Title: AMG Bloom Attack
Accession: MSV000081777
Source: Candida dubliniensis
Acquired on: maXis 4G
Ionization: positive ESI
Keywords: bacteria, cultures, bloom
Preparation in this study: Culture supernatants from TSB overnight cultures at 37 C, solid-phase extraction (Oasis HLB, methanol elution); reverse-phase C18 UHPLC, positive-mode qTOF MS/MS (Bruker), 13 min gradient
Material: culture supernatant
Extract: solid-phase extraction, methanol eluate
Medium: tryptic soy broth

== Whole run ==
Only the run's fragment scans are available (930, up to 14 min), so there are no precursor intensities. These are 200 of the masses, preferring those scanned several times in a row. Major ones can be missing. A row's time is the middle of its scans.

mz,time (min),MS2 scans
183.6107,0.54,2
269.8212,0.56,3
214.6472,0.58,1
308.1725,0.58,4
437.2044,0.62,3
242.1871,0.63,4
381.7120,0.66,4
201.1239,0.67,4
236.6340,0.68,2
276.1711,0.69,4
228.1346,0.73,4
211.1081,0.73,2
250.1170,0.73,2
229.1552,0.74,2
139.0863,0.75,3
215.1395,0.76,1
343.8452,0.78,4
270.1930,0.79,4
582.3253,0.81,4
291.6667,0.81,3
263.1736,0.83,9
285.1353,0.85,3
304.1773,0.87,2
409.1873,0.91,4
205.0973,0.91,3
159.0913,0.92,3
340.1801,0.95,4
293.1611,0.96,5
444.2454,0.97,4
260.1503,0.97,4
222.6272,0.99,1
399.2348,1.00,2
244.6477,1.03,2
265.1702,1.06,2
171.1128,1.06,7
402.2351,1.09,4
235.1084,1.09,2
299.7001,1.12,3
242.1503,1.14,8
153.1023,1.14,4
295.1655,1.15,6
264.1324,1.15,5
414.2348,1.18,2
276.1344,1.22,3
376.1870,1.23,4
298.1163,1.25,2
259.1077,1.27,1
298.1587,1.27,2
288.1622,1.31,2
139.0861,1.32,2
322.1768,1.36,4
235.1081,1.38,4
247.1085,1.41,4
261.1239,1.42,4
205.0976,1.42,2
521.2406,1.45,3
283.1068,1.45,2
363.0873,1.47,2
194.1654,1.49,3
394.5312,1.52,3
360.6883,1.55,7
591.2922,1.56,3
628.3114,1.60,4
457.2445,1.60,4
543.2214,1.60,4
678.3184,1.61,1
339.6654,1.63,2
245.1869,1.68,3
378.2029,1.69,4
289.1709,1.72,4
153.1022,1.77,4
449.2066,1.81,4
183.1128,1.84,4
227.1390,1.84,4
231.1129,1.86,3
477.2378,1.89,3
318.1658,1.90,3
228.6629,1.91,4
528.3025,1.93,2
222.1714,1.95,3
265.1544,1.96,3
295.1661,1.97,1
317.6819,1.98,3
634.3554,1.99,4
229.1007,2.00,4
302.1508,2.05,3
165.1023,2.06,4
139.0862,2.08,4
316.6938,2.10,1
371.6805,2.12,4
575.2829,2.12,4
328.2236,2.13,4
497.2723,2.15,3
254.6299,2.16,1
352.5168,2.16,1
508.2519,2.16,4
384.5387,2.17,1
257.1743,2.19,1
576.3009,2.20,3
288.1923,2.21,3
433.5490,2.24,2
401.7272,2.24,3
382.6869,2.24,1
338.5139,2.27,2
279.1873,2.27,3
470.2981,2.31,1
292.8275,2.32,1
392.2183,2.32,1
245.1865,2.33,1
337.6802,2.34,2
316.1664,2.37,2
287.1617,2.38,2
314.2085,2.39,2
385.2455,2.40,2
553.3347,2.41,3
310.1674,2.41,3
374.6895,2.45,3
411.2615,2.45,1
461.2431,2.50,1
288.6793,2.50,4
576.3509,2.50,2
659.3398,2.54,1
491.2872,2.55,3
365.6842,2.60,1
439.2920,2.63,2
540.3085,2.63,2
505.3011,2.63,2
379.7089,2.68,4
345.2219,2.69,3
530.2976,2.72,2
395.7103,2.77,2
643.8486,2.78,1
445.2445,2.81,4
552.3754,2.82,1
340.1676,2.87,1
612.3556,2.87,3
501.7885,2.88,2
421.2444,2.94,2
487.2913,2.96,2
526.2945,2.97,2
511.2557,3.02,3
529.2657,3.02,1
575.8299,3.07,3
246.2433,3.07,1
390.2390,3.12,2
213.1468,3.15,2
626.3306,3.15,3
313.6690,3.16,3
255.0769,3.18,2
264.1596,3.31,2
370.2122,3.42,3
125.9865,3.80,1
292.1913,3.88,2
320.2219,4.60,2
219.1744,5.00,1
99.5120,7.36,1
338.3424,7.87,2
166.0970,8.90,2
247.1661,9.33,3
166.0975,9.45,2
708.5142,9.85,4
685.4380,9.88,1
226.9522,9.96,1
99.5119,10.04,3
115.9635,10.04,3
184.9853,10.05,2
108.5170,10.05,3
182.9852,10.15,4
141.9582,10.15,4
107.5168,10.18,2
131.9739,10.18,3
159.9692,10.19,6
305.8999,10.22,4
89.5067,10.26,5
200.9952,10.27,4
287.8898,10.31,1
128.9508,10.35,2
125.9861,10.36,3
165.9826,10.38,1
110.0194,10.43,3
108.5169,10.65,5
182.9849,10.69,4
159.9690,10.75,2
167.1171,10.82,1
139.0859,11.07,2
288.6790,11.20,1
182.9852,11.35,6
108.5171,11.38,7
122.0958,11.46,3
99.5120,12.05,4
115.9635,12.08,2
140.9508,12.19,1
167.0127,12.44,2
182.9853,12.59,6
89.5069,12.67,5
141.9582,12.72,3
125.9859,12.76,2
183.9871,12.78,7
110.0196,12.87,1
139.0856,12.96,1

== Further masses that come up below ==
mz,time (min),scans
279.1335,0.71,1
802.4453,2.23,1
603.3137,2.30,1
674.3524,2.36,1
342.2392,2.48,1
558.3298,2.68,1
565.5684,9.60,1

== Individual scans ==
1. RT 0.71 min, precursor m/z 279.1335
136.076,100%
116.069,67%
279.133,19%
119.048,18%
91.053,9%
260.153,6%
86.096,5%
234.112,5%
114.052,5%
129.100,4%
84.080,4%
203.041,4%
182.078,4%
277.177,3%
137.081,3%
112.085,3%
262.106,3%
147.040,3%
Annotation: [M+H]+ of C14H18N2O4. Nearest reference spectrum tyrosyl-proline, NC(Cc1ccc(O)cc1)C(=O)N1CCCC1C(=O)O; the fit is partial, so an isomer is as likely. Belongs to Organic acids and derivatives > Carboxylic acids and derivatives.
Peaks:
279.133 C14H19N2O4+ (precursor)
262.106 C14H16NO4+
234.112 C13H16NO3+
147.040 C4H7N2O4+
136.076 C8H10NO+
119.048 C8H7O+
116.069 C5H10NO2+
91.053 C7H7+
86.096 C5H12N+
84.080 C5H10N+

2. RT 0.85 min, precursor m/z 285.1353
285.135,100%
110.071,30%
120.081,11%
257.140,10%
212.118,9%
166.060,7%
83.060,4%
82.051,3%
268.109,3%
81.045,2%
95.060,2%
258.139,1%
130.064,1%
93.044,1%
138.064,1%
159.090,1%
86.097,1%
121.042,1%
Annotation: [M+H]+ of C15H16N4O2; probably CYCLO(-HIS-PHE), O=C1NC(Cc2cnc[nH]2)C(=O)NC1Cc1ccccc1 or a near isomer. Class: Carboxylic acids and derivatives.
Peaks:
285.135 C15H17N4O2+ (precursor)
268.109 C15H14N3O2+
257.140 C14H17N4O+
212.118 C13H14N3+
166.060 C7H8N3O2+
120.081 C8H10N+
110.071 C5H8N3+
95.060 C5H7N2+
83.060 C4H7N2+
81.045 C4H5N2+

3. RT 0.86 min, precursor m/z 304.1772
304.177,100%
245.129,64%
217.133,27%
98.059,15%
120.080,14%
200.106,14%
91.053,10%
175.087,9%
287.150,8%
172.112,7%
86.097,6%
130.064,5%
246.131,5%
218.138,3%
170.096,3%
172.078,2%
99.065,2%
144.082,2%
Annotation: [M+H]+ of C15H21N5O2; probably N=C(N)NCCCC1NC(=O)C(Cc2ccccc2)NC1=O or a near isomer. Class: Carboxylic acids and derivatives.
Peaks:
304.177 C15H22N5O2+ (precursor)
287.150 C15H19N4O2+
245.129 C14H17N2O2+
217.133 C13H17N2O+
200.106 C13H14NO+
175.087 C10H11N2O+
172.112 C12H14N+
170.096 C12H12N+
130.064 C9H8N+
120.080 C8H10N+
98.059 C5H8NO+
91.053 C7H7+
86.097 C5H12N+

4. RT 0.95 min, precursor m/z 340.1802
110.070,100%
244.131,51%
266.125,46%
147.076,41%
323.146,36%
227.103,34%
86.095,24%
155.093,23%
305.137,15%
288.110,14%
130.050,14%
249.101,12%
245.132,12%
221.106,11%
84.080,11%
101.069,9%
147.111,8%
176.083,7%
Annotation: Tentatively Alogliptin, Cn1c(=O)cc(N2CCCC(N)C2)n(Cc2ccccc2C#N)c1=O or a related isomer (C18H21N5O2, [M+H]+). This scan alone may not settle the call.
Peaks:
323.146 C18H19N4O2+
305.137 C18H17N4O+
249.101 C16H13N2O+
221.106 C15H13N2+
155.093 C6H11N4O+
110.070 C5H8N3+
86.095 C5H12N+
84.080 C5H10N+
Structure candidates for C18H21N5O2 [M+H]+, most likely first:
Alogliptin, Cn1c(=O)cc(N2CCCC(N)C2)n(Cc2ccccc2C#N)c1=O 39%
not listed 61%

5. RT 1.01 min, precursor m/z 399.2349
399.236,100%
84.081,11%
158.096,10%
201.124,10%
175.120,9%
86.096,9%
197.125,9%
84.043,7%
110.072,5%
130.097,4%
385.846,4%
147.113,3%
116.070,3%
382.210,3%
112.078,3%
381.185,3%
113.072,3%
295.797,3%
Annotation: Tentatively Pyroglutamylisoleucylarginine, CCC(C)C(NC(=O)C1CCC(=O)N1)C(=O)NC(CCCN=C(N)N)C(=O)O or a related isomer (C17H30N6O5, [M+H]+). This scan alone may not settle the call.
Peaks:
399.236 C17H31N6O5+ (precursor)
382.210 C17H28N5O5+
201.124 C9H17N2O3+
197.125 C5H17N4O4+
158.096 C11H12N+
147.113 C6H15N2O2+
130.097 C5H12N3O+
116.070 C5H10NO2+
113.072 C5H9N2O+
110.072 C5H8N3+
86.096 C5H12N+
84.081 C5H10N+
84.043 C4H6NO+
Structure candidates for C17H30N6O5 [M+H]+, most likely first:
Pyroglutamylisoleucylarginine, CCC(C)C(NC(=O)C1CCC(=O)N1)C(=O)NC(CCCN=C(N)N)C(=O)O 7%
CC(C)CC(NC(=O)C1CCC(=O)N1)C(=O)NC(CCCN=C(N)N)C(=O)O 3%
not listed 90%

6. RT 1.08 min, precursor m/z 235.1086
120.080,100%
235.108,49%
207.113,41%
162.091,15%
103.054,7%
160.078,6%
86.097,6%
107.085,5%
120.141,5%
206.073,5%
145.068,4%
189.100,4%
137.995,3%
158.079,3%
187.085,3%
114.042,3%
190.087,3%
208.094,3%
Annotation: Tentatively CYCLO(-PHE-SER), O=C1NC(Cc2ccccc2)C(=O)NC1CO or a related isomer (C12H14N2O3, [M+H]+). Class: Carboxylic acids and derivatives.
Peaks:
235.108 C12H15N2O3+ (precursor)
207.113 C11H15N2O2+
162.091 C10H12NO+
120.080 C8H10N+
107.085 C8H11+
103.054 C8H7+

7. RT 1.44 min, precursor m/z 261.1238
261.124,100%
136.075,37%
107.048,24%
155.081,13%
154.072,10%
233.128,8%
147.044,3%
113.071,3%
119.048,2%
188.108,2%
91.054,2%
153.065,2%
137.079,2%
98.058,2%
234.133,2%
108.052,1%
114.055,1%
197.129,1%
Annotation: Neutral formula C14H16N2O3 ([M+H]+); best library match cyclo(tyrosyl-prolyl), SMILES c1cc(CC2N=C(O)C3CCCN3C2=O)ccc1O. Compound class: Carboxylic acids and derivatives.
Peaks:
261.124 C14H17N2O3+ (precursor)
233.128 C13H17N2O2+
188.108 C12H14NO+
155.081 C7H11N2O2+ (*C1N=C(O)C2CCCN2C1=O)
153.065 C7H9N2O2+ (*C1N=C(O)C2CCCN2C1=O)
147.044 C9H7O2+
136.075 C8H10NO+ tyrosine immonium
119.048 C8H7O+
114.055 C5H8NO2+
113.071 C5H9N2O+
107.048 C7H7O+ hydroxybenzyl
91.054 C7H7+ benzyl/tropylium

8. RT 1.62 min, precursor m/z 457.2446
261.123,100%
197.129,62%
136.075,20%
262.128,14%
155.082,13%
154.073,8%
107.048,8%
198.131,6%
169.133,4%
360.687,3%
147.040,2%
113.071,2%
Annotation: Tentatively Mabetailiamide, CC(C)C1NC(=O)C2CCCN2C(=O)C(Cc2ccc(O)cc2)NC(=O)C2CCCN2C1=O or a related isomer (C24H32N4O5, [M+H]+). Class: Carboxylic acids and derivatives.
Peaks:
261.123 C14H17N2O3+
197.129 C10H17N2O2+
155.082 C7H11N2O2+
136.075 C8H10NO+
107.048 C7H7O+

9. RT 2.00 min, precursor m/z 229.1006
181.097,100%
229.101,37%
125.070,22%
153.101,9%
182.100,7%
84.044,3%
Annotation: Tentatively cyclo(methionylpropyl), CSCCC1NC(=O)C2CCCN2C1=O or a related isomer (C10H16N2O2S, [M+H]+).
Peaks:
229.101 C10H17N2O2S+ (precursor)
181.097 C9H13N2O2+
153.101 C8H13N2O+
125.070 C6H9N2O+

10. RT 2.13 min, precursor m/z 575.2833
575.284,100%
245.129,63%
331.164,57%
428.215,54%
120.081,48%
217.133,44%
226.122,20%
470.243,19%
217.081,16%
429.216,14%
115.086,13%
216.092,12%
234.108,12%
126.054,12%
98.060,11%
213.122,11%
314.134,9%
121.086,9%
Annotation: [M+H]+ of C27H38N6O8; probably NC(=O)CCC(NC(=O)C1CCCN1C(=O)C1CCCN1C(=O)C(N)Cc1ccccc1)C(=O)NC(CO)C(=O)O or a near isomer. Class: Polypeptides.
Peaks:
575.284 C27H39N6O8+ (precursor)
470.243 C24H32N5O5+
314.134 C13H20N3O6+
245.129 C14H17N2O2+
234.108 C8H16N3O5+
226.122 C15H16NO+
217.133 C13H17N2O+
213.122 C10H17N2O3+
126.054 C6H8NO2+
120.081 C8H10N+
115.086 C5H11N2O+
98.060 C5H8NO+

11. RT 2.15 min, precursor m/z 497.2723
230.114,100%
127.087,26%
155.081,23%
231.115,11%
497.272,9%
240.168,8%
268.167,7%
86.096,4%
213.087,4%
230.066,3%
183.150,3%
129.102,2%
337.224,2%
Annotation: Tentatively CCC(C)C(NC(=O)C1CCCN1C(=O)CN)C(=O)N1CCCC1C(=O)NC(CC(N)=O)C(=O)O or a related isomer (C22H36N6O7, [M+H]+). Class: Polypeptides.
Peaks:
497.272 C22H37N6O7+ (precursor)
155.081 C7H11N2O2+
127.087 C6H11N2O+
86.096 C5H12N+

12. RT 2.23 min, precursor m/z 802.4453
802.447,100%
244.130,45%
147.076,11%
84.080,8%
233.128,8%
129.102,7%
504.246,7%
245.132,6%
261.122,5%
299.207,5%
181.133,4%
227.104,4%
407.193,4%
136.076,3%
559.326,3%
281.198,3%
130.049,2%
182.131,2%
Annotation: Tentatively CC(NC(=O)C(N)CCCCN)C(=O)NC(C(=O)N1CCCC1C(=O)NC(Cc1ccc(O)cc1)C(=O)N1CCCC1C(=O)NC(CCC(N)=O)C(=O)O)C(C)C or a related isomer (C38H59N9O10, [M+H]+). Class: Carboxylic acids and derivatives.
Peaks:
802.447 C38H60N9O10+ (precursor)
299.207 C14H27N4O3+
181.133 C10H17N2O+
147.076 C5H11N2O3+
136.076 C8H10NO+
130.049 C5H8NO3+
129.102 C6H13N2O+
84.080 C5H10N+

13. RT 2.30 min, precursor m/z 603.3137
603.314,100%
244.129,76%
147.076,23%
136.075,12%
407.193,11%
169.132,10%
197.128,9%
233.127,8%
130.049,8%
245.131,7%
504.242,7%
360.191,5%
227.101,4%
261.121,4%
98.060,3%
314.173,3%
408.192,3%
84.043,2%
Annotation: [M+H]+ of C29H42N6O8; probably CC(C)C(N)C(=O)N1CCCC1C(=O)NC(Cc1ccc(O)cc1)C(=O)N1CCCC1C(=O)NC(CCC(N)=O)C(=O)O or a near isomer. Class: Polypeptides.
Peaks:
603.314 C29H43N6O8+ (precursor)
504.242 C24H34N5O7+
360.191 C19H26N3O4+
244.129 C10H18N3O4+
233.127 C13H17N2O2+
197.128 C10H17N2O2+
169.132 C9H17N2O+
147.076 C5H11N2O3+
136.075 C8H10NO+
130.049 C5H8NO3+
98.060 C5H8NO+

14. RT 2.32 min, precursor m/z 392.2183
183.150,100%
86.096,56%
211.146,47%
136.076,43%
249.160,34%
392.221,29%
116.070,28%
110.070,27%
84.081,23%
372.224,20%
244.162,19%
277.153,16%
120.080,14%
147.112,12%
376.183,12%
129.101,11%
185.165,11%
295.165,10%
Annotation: Tentatively Leu-Tyr-Pro, CC(C)CC(N)C(=O)NC(Cc1ccc(O)cc1)C(=O)N1CCCC1C(=O)O or a related isomer (C20H29N3O5, [M+H]+).
Peaks:
392.221 C20H30N3O5+ (precursor)
376.183 C19H26N3O5+
295.165 C15H23N2O4+
277.153 C15H21N2O3+
249.160 C14H21N2O2+
211.146 C16H19+
185.165 C10H21N2O+
183.150 C10H19N2O+
147.112 C6H15N2O2+
136.076 C8H10NO+
129.101 C6H13N2O+
120.080 C8H10N+
116.070 C5H10NO2+
110.070 C5H8N3+
86.096 C5H12N+
84.081 C5H10N+
Structure candidates for C20H29N3O5 [M+H]+, most likely first:
Leu-Tyr-Pro, CC(C)CC(N)C(=O)NC(Cc1ccc(O)cc1)C(=O)N1CCCC1C(=O)O 10%
Ile-Tyr-Pro, CCC(C)C(N)C(=O)NC(Cc1ccc(O)cc1)C(=O)N1CCCC1C(=O)O 4%
not listed 86%

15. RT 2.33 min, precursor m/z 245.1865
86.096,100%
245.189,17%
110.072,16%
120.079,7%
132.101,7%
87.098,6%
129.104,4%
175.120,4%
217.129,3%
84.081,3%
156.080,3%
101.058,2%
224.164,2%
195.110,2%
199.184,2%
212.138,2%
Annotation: [M+H]+ of C12H24N2O3; probably H-Ile-Leu-OH, CCC(C)C(N)C(=O)NC(CC(C)C)C(=O)O or a near isomer. Class: Carboxylic acids and derivatives.
Peaks:
132.101 C6H14NO2+
120.079 C8H10N+
86.096 C5H12N+

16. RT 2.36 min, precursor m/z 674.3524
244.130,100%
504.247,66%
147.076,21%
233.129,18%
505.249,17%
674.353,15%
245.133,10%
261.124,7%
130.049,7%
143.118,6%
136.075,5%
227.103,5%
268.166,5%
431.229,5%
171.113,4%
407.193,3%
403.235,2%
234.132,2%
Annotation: Tentatively CC(N)C(=O)NC(C(=O)N1CCCC1C(=O)NC(Cc1ccc(O)cc1)C(=O)N1CCCC1C(=O)NC(CCC(N)=O)C(=O)O)C(C)C or a related isomer (C32H47N7O9, [M+H]+).
Peaks:
674.353 C32H48N7O9+ (precursor)
261.124 C14H17N2O3+
233.129 C13H17N2O2+
147.076 C5H11N2O3+
143.118 C7H15N2O+
136.075 C8H10NO+
130.049 C5H8NO3+

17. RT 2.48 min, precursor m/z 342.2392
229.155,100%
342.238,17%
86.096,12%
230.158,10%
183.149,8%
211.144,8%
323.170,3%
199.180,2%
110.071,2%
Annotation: [M+H]+ of C17H31N3O4: diprotin A, CCC(C)C(N)C(=O)N1CCCC1C(=O)NC(C(=O)O)C(C)CC, or an isomer much like it. Class: Carboxylic acids and derivatives.
Peaks:
342.238 C17H32N3O4+ (precursor)
229.155 C11H21N2O3+
211.144 C11H19N2O2+
183.149 C10H19N2O+
86.096 C5H12N+
Structure candidates for C17H31N3O4 [M+H]+, most likely first:
diprotin A, CCC(C)C(N)C(=O)N1CCCC1C(=O)NC(C(=O)O)C(C)CC 20%
Leu-Pro-Ile, CCC(C)C(NC(=O)C1CCCN1C(=O)C(N)CC(C)C)C(=O)O 7%
Ile-Pro-Leu, CCC(C)C(N)C(=O)N1CCCC1C(=O)NC(CC(C)C)C(=O)O 6%
Leu-Pro-Leu, CC(C)CC(N)C(=O)N1CCCC1C(=O)NC(CC(C)C)C(=O)O 5%
not listed 62%

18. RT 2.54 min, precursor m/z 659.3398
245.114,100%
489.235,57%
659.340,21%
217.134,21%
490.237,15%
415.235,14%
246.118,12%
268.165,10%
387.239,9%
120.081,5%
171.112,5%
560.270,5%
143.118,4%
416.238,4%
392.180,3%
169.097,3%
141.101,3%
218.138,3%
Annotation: [M+H]+ of C32H46N6O9; probably CC(NC(=O)C(N)C(C)C)C(=O)N1CCCC1C(=O)NC(Cc1ccccc1)C(=O)N1CCCC1C(=O)NC(CCC(=O)O)C(=O)O or a near isomer. Class: Carboxylic acids and derivatives.
Peaks:
560.270 C27H38N5O8+
268.165 C13H22N3O3+
217.134 C13H17N2O+
171.112 C8H15N2O2+
120.081 C8H10N+

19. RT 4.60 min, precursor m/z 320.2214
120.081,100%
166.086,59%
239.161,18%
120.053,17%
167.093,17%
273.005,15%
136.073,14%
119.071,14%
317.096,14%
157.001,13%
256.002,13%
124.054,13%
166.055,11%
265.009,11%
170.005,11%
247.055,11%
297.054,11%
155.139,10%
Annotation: [M+H]+ of C19H29NO3; probably Phe-C10:0, CCCCCCCCCC(=O)NC(Cc1ccccc1)C(=O)O or a near isomer.

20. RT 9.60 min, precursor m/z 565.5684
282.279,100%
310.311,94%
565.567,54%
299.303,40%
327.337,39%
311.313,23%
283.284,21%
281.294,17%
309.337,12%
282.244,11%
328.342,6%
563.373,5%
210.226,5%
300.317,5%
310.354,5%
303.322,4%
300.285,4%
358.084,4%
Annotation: [M+H]+ of C36H72N2O2; probably N-[2-(hexadecanoylamino)ethyl]octadecanamide, CCCCCCCCCCCCCCCCCC(=O)NCCNC(=O)CCCCCCCCCCCCCCC or a near isomer.
Peaks:
565.567 C36H73N2O2+ (precursor)
327.337 C20H43N2O+
310.311 C20H40NO+
299.303 C18H39N2O+
282.279 C18H36NO+
282.244 C17H32NO2+
281.294 C18H37N2+

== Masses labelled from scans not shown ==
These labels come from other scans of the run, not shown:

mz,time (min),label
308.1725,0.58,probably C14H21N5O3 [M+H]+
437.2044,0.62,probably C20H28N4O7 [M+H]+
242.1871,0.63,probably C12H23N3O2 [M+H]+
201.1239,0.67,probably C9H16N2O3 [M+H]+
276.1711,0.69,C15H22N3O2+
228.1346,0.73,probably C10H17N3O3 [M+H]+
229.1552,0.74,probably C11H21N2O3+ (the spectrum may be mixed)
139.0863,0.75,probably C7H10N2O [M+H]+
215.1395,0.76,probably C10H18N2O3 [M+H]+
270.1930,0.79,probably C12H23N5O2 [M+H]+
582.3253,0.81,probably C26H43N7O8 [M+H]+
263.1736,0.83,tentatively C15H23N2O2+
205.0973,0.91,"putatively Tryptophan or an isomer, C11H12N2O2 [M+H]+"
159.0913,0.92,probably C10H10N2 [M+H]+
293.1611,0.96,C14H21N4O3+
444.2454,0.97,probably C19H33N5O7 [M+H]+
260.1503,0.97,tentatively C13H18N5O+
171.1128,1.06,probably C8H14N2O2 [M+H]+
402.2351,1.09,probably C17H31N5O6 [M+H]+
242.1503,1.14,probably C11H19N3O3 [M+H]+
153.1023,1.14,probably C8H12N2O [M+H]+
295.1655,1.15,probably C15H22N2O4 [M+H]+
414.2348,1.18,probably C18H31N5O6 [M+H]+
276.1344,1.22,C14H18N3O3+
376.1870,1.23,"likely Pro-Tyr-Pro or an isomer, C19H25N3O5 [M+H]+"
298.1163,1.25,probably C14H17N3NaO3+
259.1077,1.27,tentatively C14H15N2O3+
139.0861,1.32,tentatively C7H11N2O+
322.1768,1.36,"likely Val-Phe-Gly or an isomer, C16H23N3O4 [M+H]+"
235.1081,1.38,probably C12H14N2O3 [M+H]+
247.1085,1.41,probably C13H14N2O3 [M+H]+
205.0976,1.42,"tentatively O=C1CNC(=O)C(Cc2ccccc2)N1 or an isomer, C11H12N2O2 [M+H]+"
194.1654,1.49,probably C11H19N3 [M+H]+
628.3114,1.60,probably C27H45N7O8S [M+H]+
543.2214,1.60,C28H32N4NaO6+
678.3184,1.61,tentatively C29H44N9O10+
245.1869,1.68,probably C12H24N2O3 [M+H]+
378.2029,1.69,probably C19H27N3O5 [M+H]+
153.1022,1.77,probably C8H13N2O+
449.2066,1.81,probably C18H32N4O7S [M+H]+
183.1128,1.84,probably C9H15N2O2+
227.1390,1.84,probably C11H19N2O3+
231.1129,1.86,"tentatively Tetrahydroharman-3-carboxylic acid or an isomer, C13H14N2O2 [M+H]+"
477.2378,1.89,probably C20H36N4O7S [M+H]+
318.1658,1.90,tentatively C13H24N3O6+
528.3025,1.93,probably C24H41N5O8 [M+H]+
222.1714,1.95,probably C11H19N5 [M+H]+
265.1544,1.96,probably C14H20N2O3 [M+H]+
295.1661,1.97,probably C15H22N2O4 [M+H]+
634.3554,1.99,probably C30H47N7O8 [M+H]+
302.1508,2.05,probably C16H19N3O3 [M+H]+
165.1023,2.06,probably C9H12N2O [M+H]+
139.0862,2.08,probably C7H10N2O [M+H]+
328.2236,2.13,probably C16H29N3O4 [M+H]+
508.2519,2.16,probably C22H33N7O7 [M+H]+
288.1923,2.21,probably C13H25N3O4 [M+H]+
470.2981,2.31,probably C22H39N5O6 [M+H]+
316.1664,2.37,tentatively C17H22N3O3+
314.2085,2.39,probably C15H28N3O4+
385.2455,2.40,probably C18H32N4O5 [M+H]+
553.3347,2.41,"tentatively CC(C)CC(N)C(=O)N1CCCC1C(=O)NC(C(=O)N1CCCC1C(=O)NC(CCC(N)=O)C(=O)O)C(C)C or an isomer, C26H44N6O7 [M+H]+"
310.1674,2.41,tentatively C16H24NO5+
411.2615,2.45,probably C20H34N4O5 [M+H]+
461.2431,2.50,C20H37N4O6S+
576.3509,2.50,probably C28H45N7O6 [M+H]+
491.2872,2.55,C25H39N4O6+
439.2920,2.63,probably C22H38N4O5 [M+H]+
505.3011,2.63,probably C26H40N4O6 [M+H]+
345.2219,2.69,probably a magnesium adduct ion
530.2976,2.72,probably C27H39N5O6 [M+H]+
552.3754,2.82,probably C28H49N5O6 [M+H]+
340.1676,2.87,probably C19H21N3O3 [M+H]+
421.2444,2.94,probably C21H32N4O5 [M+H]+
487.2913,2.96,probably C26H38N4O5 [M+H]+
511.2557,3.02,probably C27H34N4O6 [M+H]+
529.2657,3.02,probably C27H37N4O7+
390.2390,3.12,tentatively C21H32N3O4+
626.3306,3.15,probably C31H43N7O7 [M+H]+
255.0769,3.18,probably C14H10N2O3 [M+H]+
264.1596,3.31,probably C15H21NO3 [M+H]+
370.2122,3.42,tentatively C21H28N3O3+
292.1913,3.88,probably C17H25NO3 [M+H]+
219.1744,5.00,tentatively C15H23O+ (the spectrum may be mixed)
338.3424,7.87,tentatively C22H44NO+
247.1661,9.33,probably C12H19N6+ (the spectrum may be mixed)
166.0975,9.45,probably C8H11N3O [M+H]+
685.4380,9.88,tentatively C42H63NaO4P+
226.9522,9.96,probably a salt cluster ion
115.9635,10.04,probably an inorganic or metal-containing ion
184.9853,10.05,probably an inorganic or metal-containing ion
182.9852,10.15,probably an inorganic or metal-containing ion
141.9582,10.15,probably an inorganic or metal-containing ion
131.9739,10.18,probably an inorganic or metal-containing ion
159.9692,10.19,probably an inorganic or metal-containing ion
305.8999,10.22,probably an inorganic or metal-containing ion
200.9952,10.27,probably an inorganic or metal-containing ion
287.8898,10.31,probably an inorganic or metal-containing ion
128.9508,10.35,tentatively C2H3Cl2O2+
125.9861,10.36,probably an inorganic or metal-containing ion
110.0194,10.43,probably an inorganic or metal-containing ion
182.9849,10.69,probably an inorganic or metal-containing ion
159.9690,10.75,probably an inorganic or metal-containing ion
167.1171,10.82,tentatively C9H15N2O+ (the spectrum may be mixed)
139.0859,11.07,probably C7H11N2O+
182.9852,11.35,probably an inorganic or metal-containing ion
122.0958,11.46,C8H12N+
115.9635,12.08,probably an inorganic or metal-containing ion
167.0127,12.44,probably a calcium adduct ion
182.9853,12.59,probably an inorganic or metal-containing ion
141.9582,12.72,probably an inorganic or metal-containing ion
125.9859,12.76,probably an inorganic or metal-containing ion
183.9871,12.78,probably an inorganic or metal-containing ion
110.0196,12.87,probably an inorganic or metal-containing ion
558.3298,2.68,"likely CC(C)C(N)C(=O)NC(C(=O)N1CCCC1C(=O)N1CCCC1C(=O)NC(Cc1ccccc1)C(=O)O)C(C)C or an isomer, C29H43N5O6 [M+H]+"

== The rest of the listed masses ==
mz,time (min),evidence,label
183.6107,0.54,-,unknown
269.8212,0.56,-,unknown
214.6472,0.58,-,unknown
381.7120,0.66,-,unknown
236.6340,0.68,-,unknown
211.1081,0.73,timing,probably [M+H-NH3]+ of the molecule that gives 228.1346 (C10H17N3O3)
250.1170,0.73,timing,probably [M+Na]+ of the molecule that gives 228.1346 (C10H17N3O3)
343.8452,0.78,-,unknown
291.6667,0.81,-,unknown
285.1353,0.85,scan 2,"likely CYCLO(-HIS-PHE) or an isomer, C15H16N4O2 [M+H]+"
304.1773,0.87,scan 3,"likely N=C(N)NCCCC1NC(=O)C(Cc2ccccc2)NC1=O or an isomer, C15H21N5O2 [M+H]+"
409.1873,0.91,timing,probably [2M+H]+ of the molecule that gives 205.0973 (putatively Tryptophan or an isomer)
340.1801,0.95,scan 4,"tentatively Alogliptin or an isomer, C18H21N5O2 [M+H]+"
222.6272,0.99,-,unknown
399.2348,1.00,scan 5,"tentatively Pyroglutamylisoleucylarginine or an isomer, C17H30N6O5 [M+H]+"
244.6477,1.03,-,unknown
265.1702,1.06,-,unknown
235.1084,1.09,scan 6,"tentatively CYCLO(-PHE-SER) or an isomer, C12H14N2O3 [M+H]+"
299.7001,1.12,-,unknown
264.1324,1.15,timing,probably [M+Na]+ of the molecule that gives 242.1503 (C11H19N3O3)
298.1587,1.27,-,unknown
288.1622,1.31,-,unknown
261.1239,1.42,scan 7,"putatively cyclo(tyrosyl-prolyl), C14H16N2O3 [M+H]+"
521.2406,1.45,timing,probably [2M+H]+ of the molecule that gives 261.1239 (putatively cyclo(tyrosyl-prolyl))
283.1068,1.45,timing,probably [M+Na]+ of the molecule that gives 261.1239 (putatively cyclo(tyrosyl-prolyl))
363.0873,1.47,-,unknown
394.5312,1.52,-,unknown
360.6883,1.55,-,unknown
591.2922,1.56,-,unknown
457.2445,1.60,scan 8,"tentatively Mabetailiamide or an isomer, C24H32N4O5 [M+H]+"
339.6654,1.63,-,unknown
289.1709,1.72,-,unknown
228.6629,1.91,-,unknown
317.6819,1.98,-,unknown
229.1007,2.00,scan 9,"tentatively cyclo(methionylpropyl) or an isomer, C10H16N2O2S [M+H]+"
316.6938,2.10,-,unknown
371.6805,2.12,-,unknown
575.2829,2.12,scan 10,"likely NC(=O)CCC(NC(=O)C1CCCN1C(=O)C1CCCN1C(=O)C(N)Cc1ccccc1)C(=O)NC(CO)C(=O)O or an isomer, C27H38N6O8 [M+H]+"
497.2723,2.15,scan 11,"tentatively CCC(C)C(NC(=O)C1CCCN1C(=O)CN)C(=O)N1CCCC1C(=O)NC(CC(N)=O)C(=O)O or an isomer, C22H36N6O7 [M+H]+"
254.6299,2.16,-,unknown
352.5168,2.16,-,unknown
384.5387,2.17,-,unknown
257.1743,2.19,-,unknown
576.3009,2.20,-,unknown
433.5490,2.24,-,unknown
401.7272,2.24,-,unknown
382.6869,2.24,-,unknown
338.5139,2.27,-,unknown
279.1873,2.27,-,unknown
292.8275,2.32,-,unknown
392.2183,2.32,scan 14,"tentatively Leu-Tyr-Pro or an isomer, C20H29N3O5 [M+H]+"
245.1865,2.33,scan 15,"likely H-Ile-Leu-OH or an isomer, C12H24N2O3 [M+H]+"
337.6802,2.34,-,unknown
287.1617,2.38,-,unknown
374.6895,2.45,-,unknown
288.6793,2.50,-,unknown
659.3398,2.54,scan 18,"likely CC(NC(=O)C(N)C(C)C)C(=O)N1CCCC1C(=O)NC(Cc1ccccc1)C(=O)N1CCCC1C(=O)NC(CCC(=O)O)C(=O)O or an isomer, C32H46N6O9 [M+H]+"
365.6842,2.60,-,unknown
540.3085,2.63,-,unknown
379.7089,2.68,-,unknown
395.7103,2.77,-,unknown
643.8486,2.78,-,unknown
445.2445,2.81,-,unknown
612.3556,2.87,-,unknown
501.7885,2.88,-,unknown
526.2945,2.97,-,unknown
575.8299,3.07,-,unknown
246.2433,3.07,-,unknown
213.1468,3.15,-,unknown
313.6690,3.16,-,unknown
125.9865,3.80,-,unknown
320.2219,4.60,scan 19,"likely Phe-C10:0 or an isomer, C19H29NO3 [M+H]+"
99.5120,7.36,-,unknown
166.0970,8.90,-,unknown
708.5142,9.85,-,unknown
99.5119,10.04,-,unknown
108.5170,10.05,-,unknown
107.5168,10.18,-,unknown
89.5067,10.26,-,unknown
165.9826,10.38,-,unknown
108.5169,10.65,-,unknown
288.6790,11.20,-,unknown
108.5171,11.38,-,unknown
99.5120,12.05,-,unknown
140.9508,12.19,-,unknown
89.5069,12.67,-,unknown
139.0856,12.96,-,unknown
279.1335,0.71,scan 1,"tentatively tyrosyl-proline or an isomer, C14H18N2O4 [M+H]+"
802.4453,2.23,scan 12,"tentatively CC(NC(=O)C(N)CCCCN)C(=O)NC(C(=O)N1CCCC1C(=O)NC(Cc1ccc(O)cc1)C(=O)N1CCCC1C(=O)NC(CCC(N)=O)C(=O)O)C(C)C or an isomer, C38H59N9O10 [M+H]+"
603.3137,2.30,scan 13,"likely CC(C)C(N)C(=O)N1CCCC1C(=O)NC(Cc1ccc(O)cc1)C(=O)N1CCCC1C(=O)NC(CCC(N)=O)C(=O)O or an isomer, C29H42N6O8 [M+H]+"
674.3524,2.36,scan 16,"tentatively CC(N)C(=O)NC(C(=O)N1CCCC1C(=O)NC(Cc1ccc(O)cc1)C(=O)N1CCCC1C(=O)NC(CCC(N)=O)C(=O)O)C(C)C or an isomer, C32H47N7O9 [M+H]+"
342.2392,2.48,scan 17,"diprotin A or an isomer, C17H31N3O4 [M+H]+"
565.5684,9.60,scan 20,"likely N-[2-(hexadecanoylamino)ethyl]octadecanamide or an isomer, C36H72N2O2 [M+H]+, usually a lab contaminant"

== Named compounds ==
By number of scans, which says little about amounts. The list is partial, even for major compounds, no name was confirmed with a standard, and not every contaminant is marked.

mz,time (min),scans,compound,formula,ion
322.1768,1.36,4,likely Val-Phe-Gly or an isomer,C16H23N3O4,[M+H]+
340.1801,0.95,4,tentatively Alogliptin or an isomer,C18H21N5O2,[M+H]+
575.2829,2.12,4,likely NC(=O)CCC(NC(=O)C1CCCN1C(=O)C1CCCN1C(=O)C(N)Cc1ccccc1)C(=O)NC(CO)C(=O)O or an isomer,C27H38N6O8,[M+H]+
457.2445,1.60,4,tentatively Mabetailiamide or an isomer,C24H32N4O5,[M+H]+
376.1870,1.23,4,likely Pro-Tyr-Pro or an isomer,C19H25N3O5,[M+H]+
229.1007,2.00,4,tentatively cyclo(methionylpropyl) or an isomer,C10H16N2O2S,[M+H]+
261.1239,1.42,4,putatively cyclo(tyrosyl-prolyl),C14H16N2O3,[M+H]+
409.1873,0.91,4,putatively Tryptophan or an isomer,C11H12N2O2,probably [2M+H]+
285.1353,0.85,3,likely CYCLO(-HIS-PHE) or an isomer,C15H16N4O2,[M+H]+
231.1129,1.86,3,tentatively Tetrahydroharman-3-carboxylic acid or an isomer,C13H14N2O2,[M+H]+
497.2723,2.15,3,tentatively CCC(C)C(NC(=O)C1CCCN1C(=O)CN)C(=O)N1CCCC1C(=O)NC(CC(N)=O)C(=O)O or an isomer,C22H36N6O7,[M+H]+
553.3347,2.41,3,tentatively CC(C)CC(N)C(=O)N1CCCC1C(=O)NC(C(=O)N1CCCC1C(=O)NC(CCC(N)=O)C(=O)O)C(C)C or an isomer,C26H44N6O7,[M+H]+
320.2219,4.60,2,likely Phe-C10:0 or an isomer,C19H29NO3,[M+H]+
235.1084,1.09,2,tentatively CYCLO(-PHE-SER) or an isomer,C12H14N2O3,[M+H]+
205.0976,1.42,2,tentatively O=C1CNC(=O)C(Cc2ccccc2)N1 or an isomer,C11H12N2O2,[M+H]+
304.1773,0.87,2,likely N=C(N)NCCCC1NC(=O)C(Cc2ccccc2)NC1=O or an isomer,C15H21N5O2,[M+H]+
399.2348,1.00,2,tentatively Pyroglutamylisoleucylarginine or an isomer,C17H30N6O5,[M+H]+
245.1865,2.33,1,likely H-Ile-Leu-OH or an isomer,C12H24N2O3,[M+H]+
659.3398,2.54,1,likely CC(NC(=O)C(N)C(C)C)C(=O)N1CCCC1C(=O)NC(Cc1ccccc1)C(=O)N1CCCC1C(=O)NC(CCC(=O)O)C(=O)O or an isomer,C32H46N6O9,[M+H]+
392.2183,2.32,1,tentatively Leu-Tyr-Pro or an isomer,C20H29N3O5,[M+H]+
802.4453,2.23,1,tentatively CC(NC(=O)C(N)CCCCN)C(=O)NC(C(=O)N1CCCC1C(=O)NC(Cc1ccc(O)cc1)C(=O)N1CCCC1C(=O)NC(CCC(N)=O)C(=O)O)C(C)C or an isomer,C38H59N9O10,[M+H]+
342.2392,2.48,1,diprotin A or an isomer,C17H31N3O4,[M+H]+
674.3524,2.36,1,tentatively CC(N)C(=O)NC(C(=O)N1CCCC1C(=O)NC(Cc1ccc(O)cc1)C(=O)N1CCCC1C(=O)NC(CCC(N)=O)C(=O)O)C(C)C or an isomer,C32H47N7O9,[M+H]+
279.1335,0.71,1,tentatively tyrosyl-proline or an isomer,C14H18N2O4,[M+H]+
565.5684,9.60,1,"likely N-[2-(hexadecanoylamino)ethyl]octadecanamide or an isomer, usually a lab contaminant",C36H72N2O2,[M+H]+
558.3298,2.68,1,likely CC(C)C(N)C(=O)NC(C(=O)N1CCCC1C(=O)N1CCCC1C(=O)NC(Cc1ccccc1)C(=O)O)C(C)C or an isomer,C29H43N5O6,[M+H]+
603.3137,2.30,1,likely CC(C)C(N)C(=O)N1CCCC1C(=O)NC(Cc1ccc(O)cc1)C(=O)N1CCCC1C(=O)NC(CCC(N)=O)C(=O)O or an isomer,C29H42N6O8,[M+H]+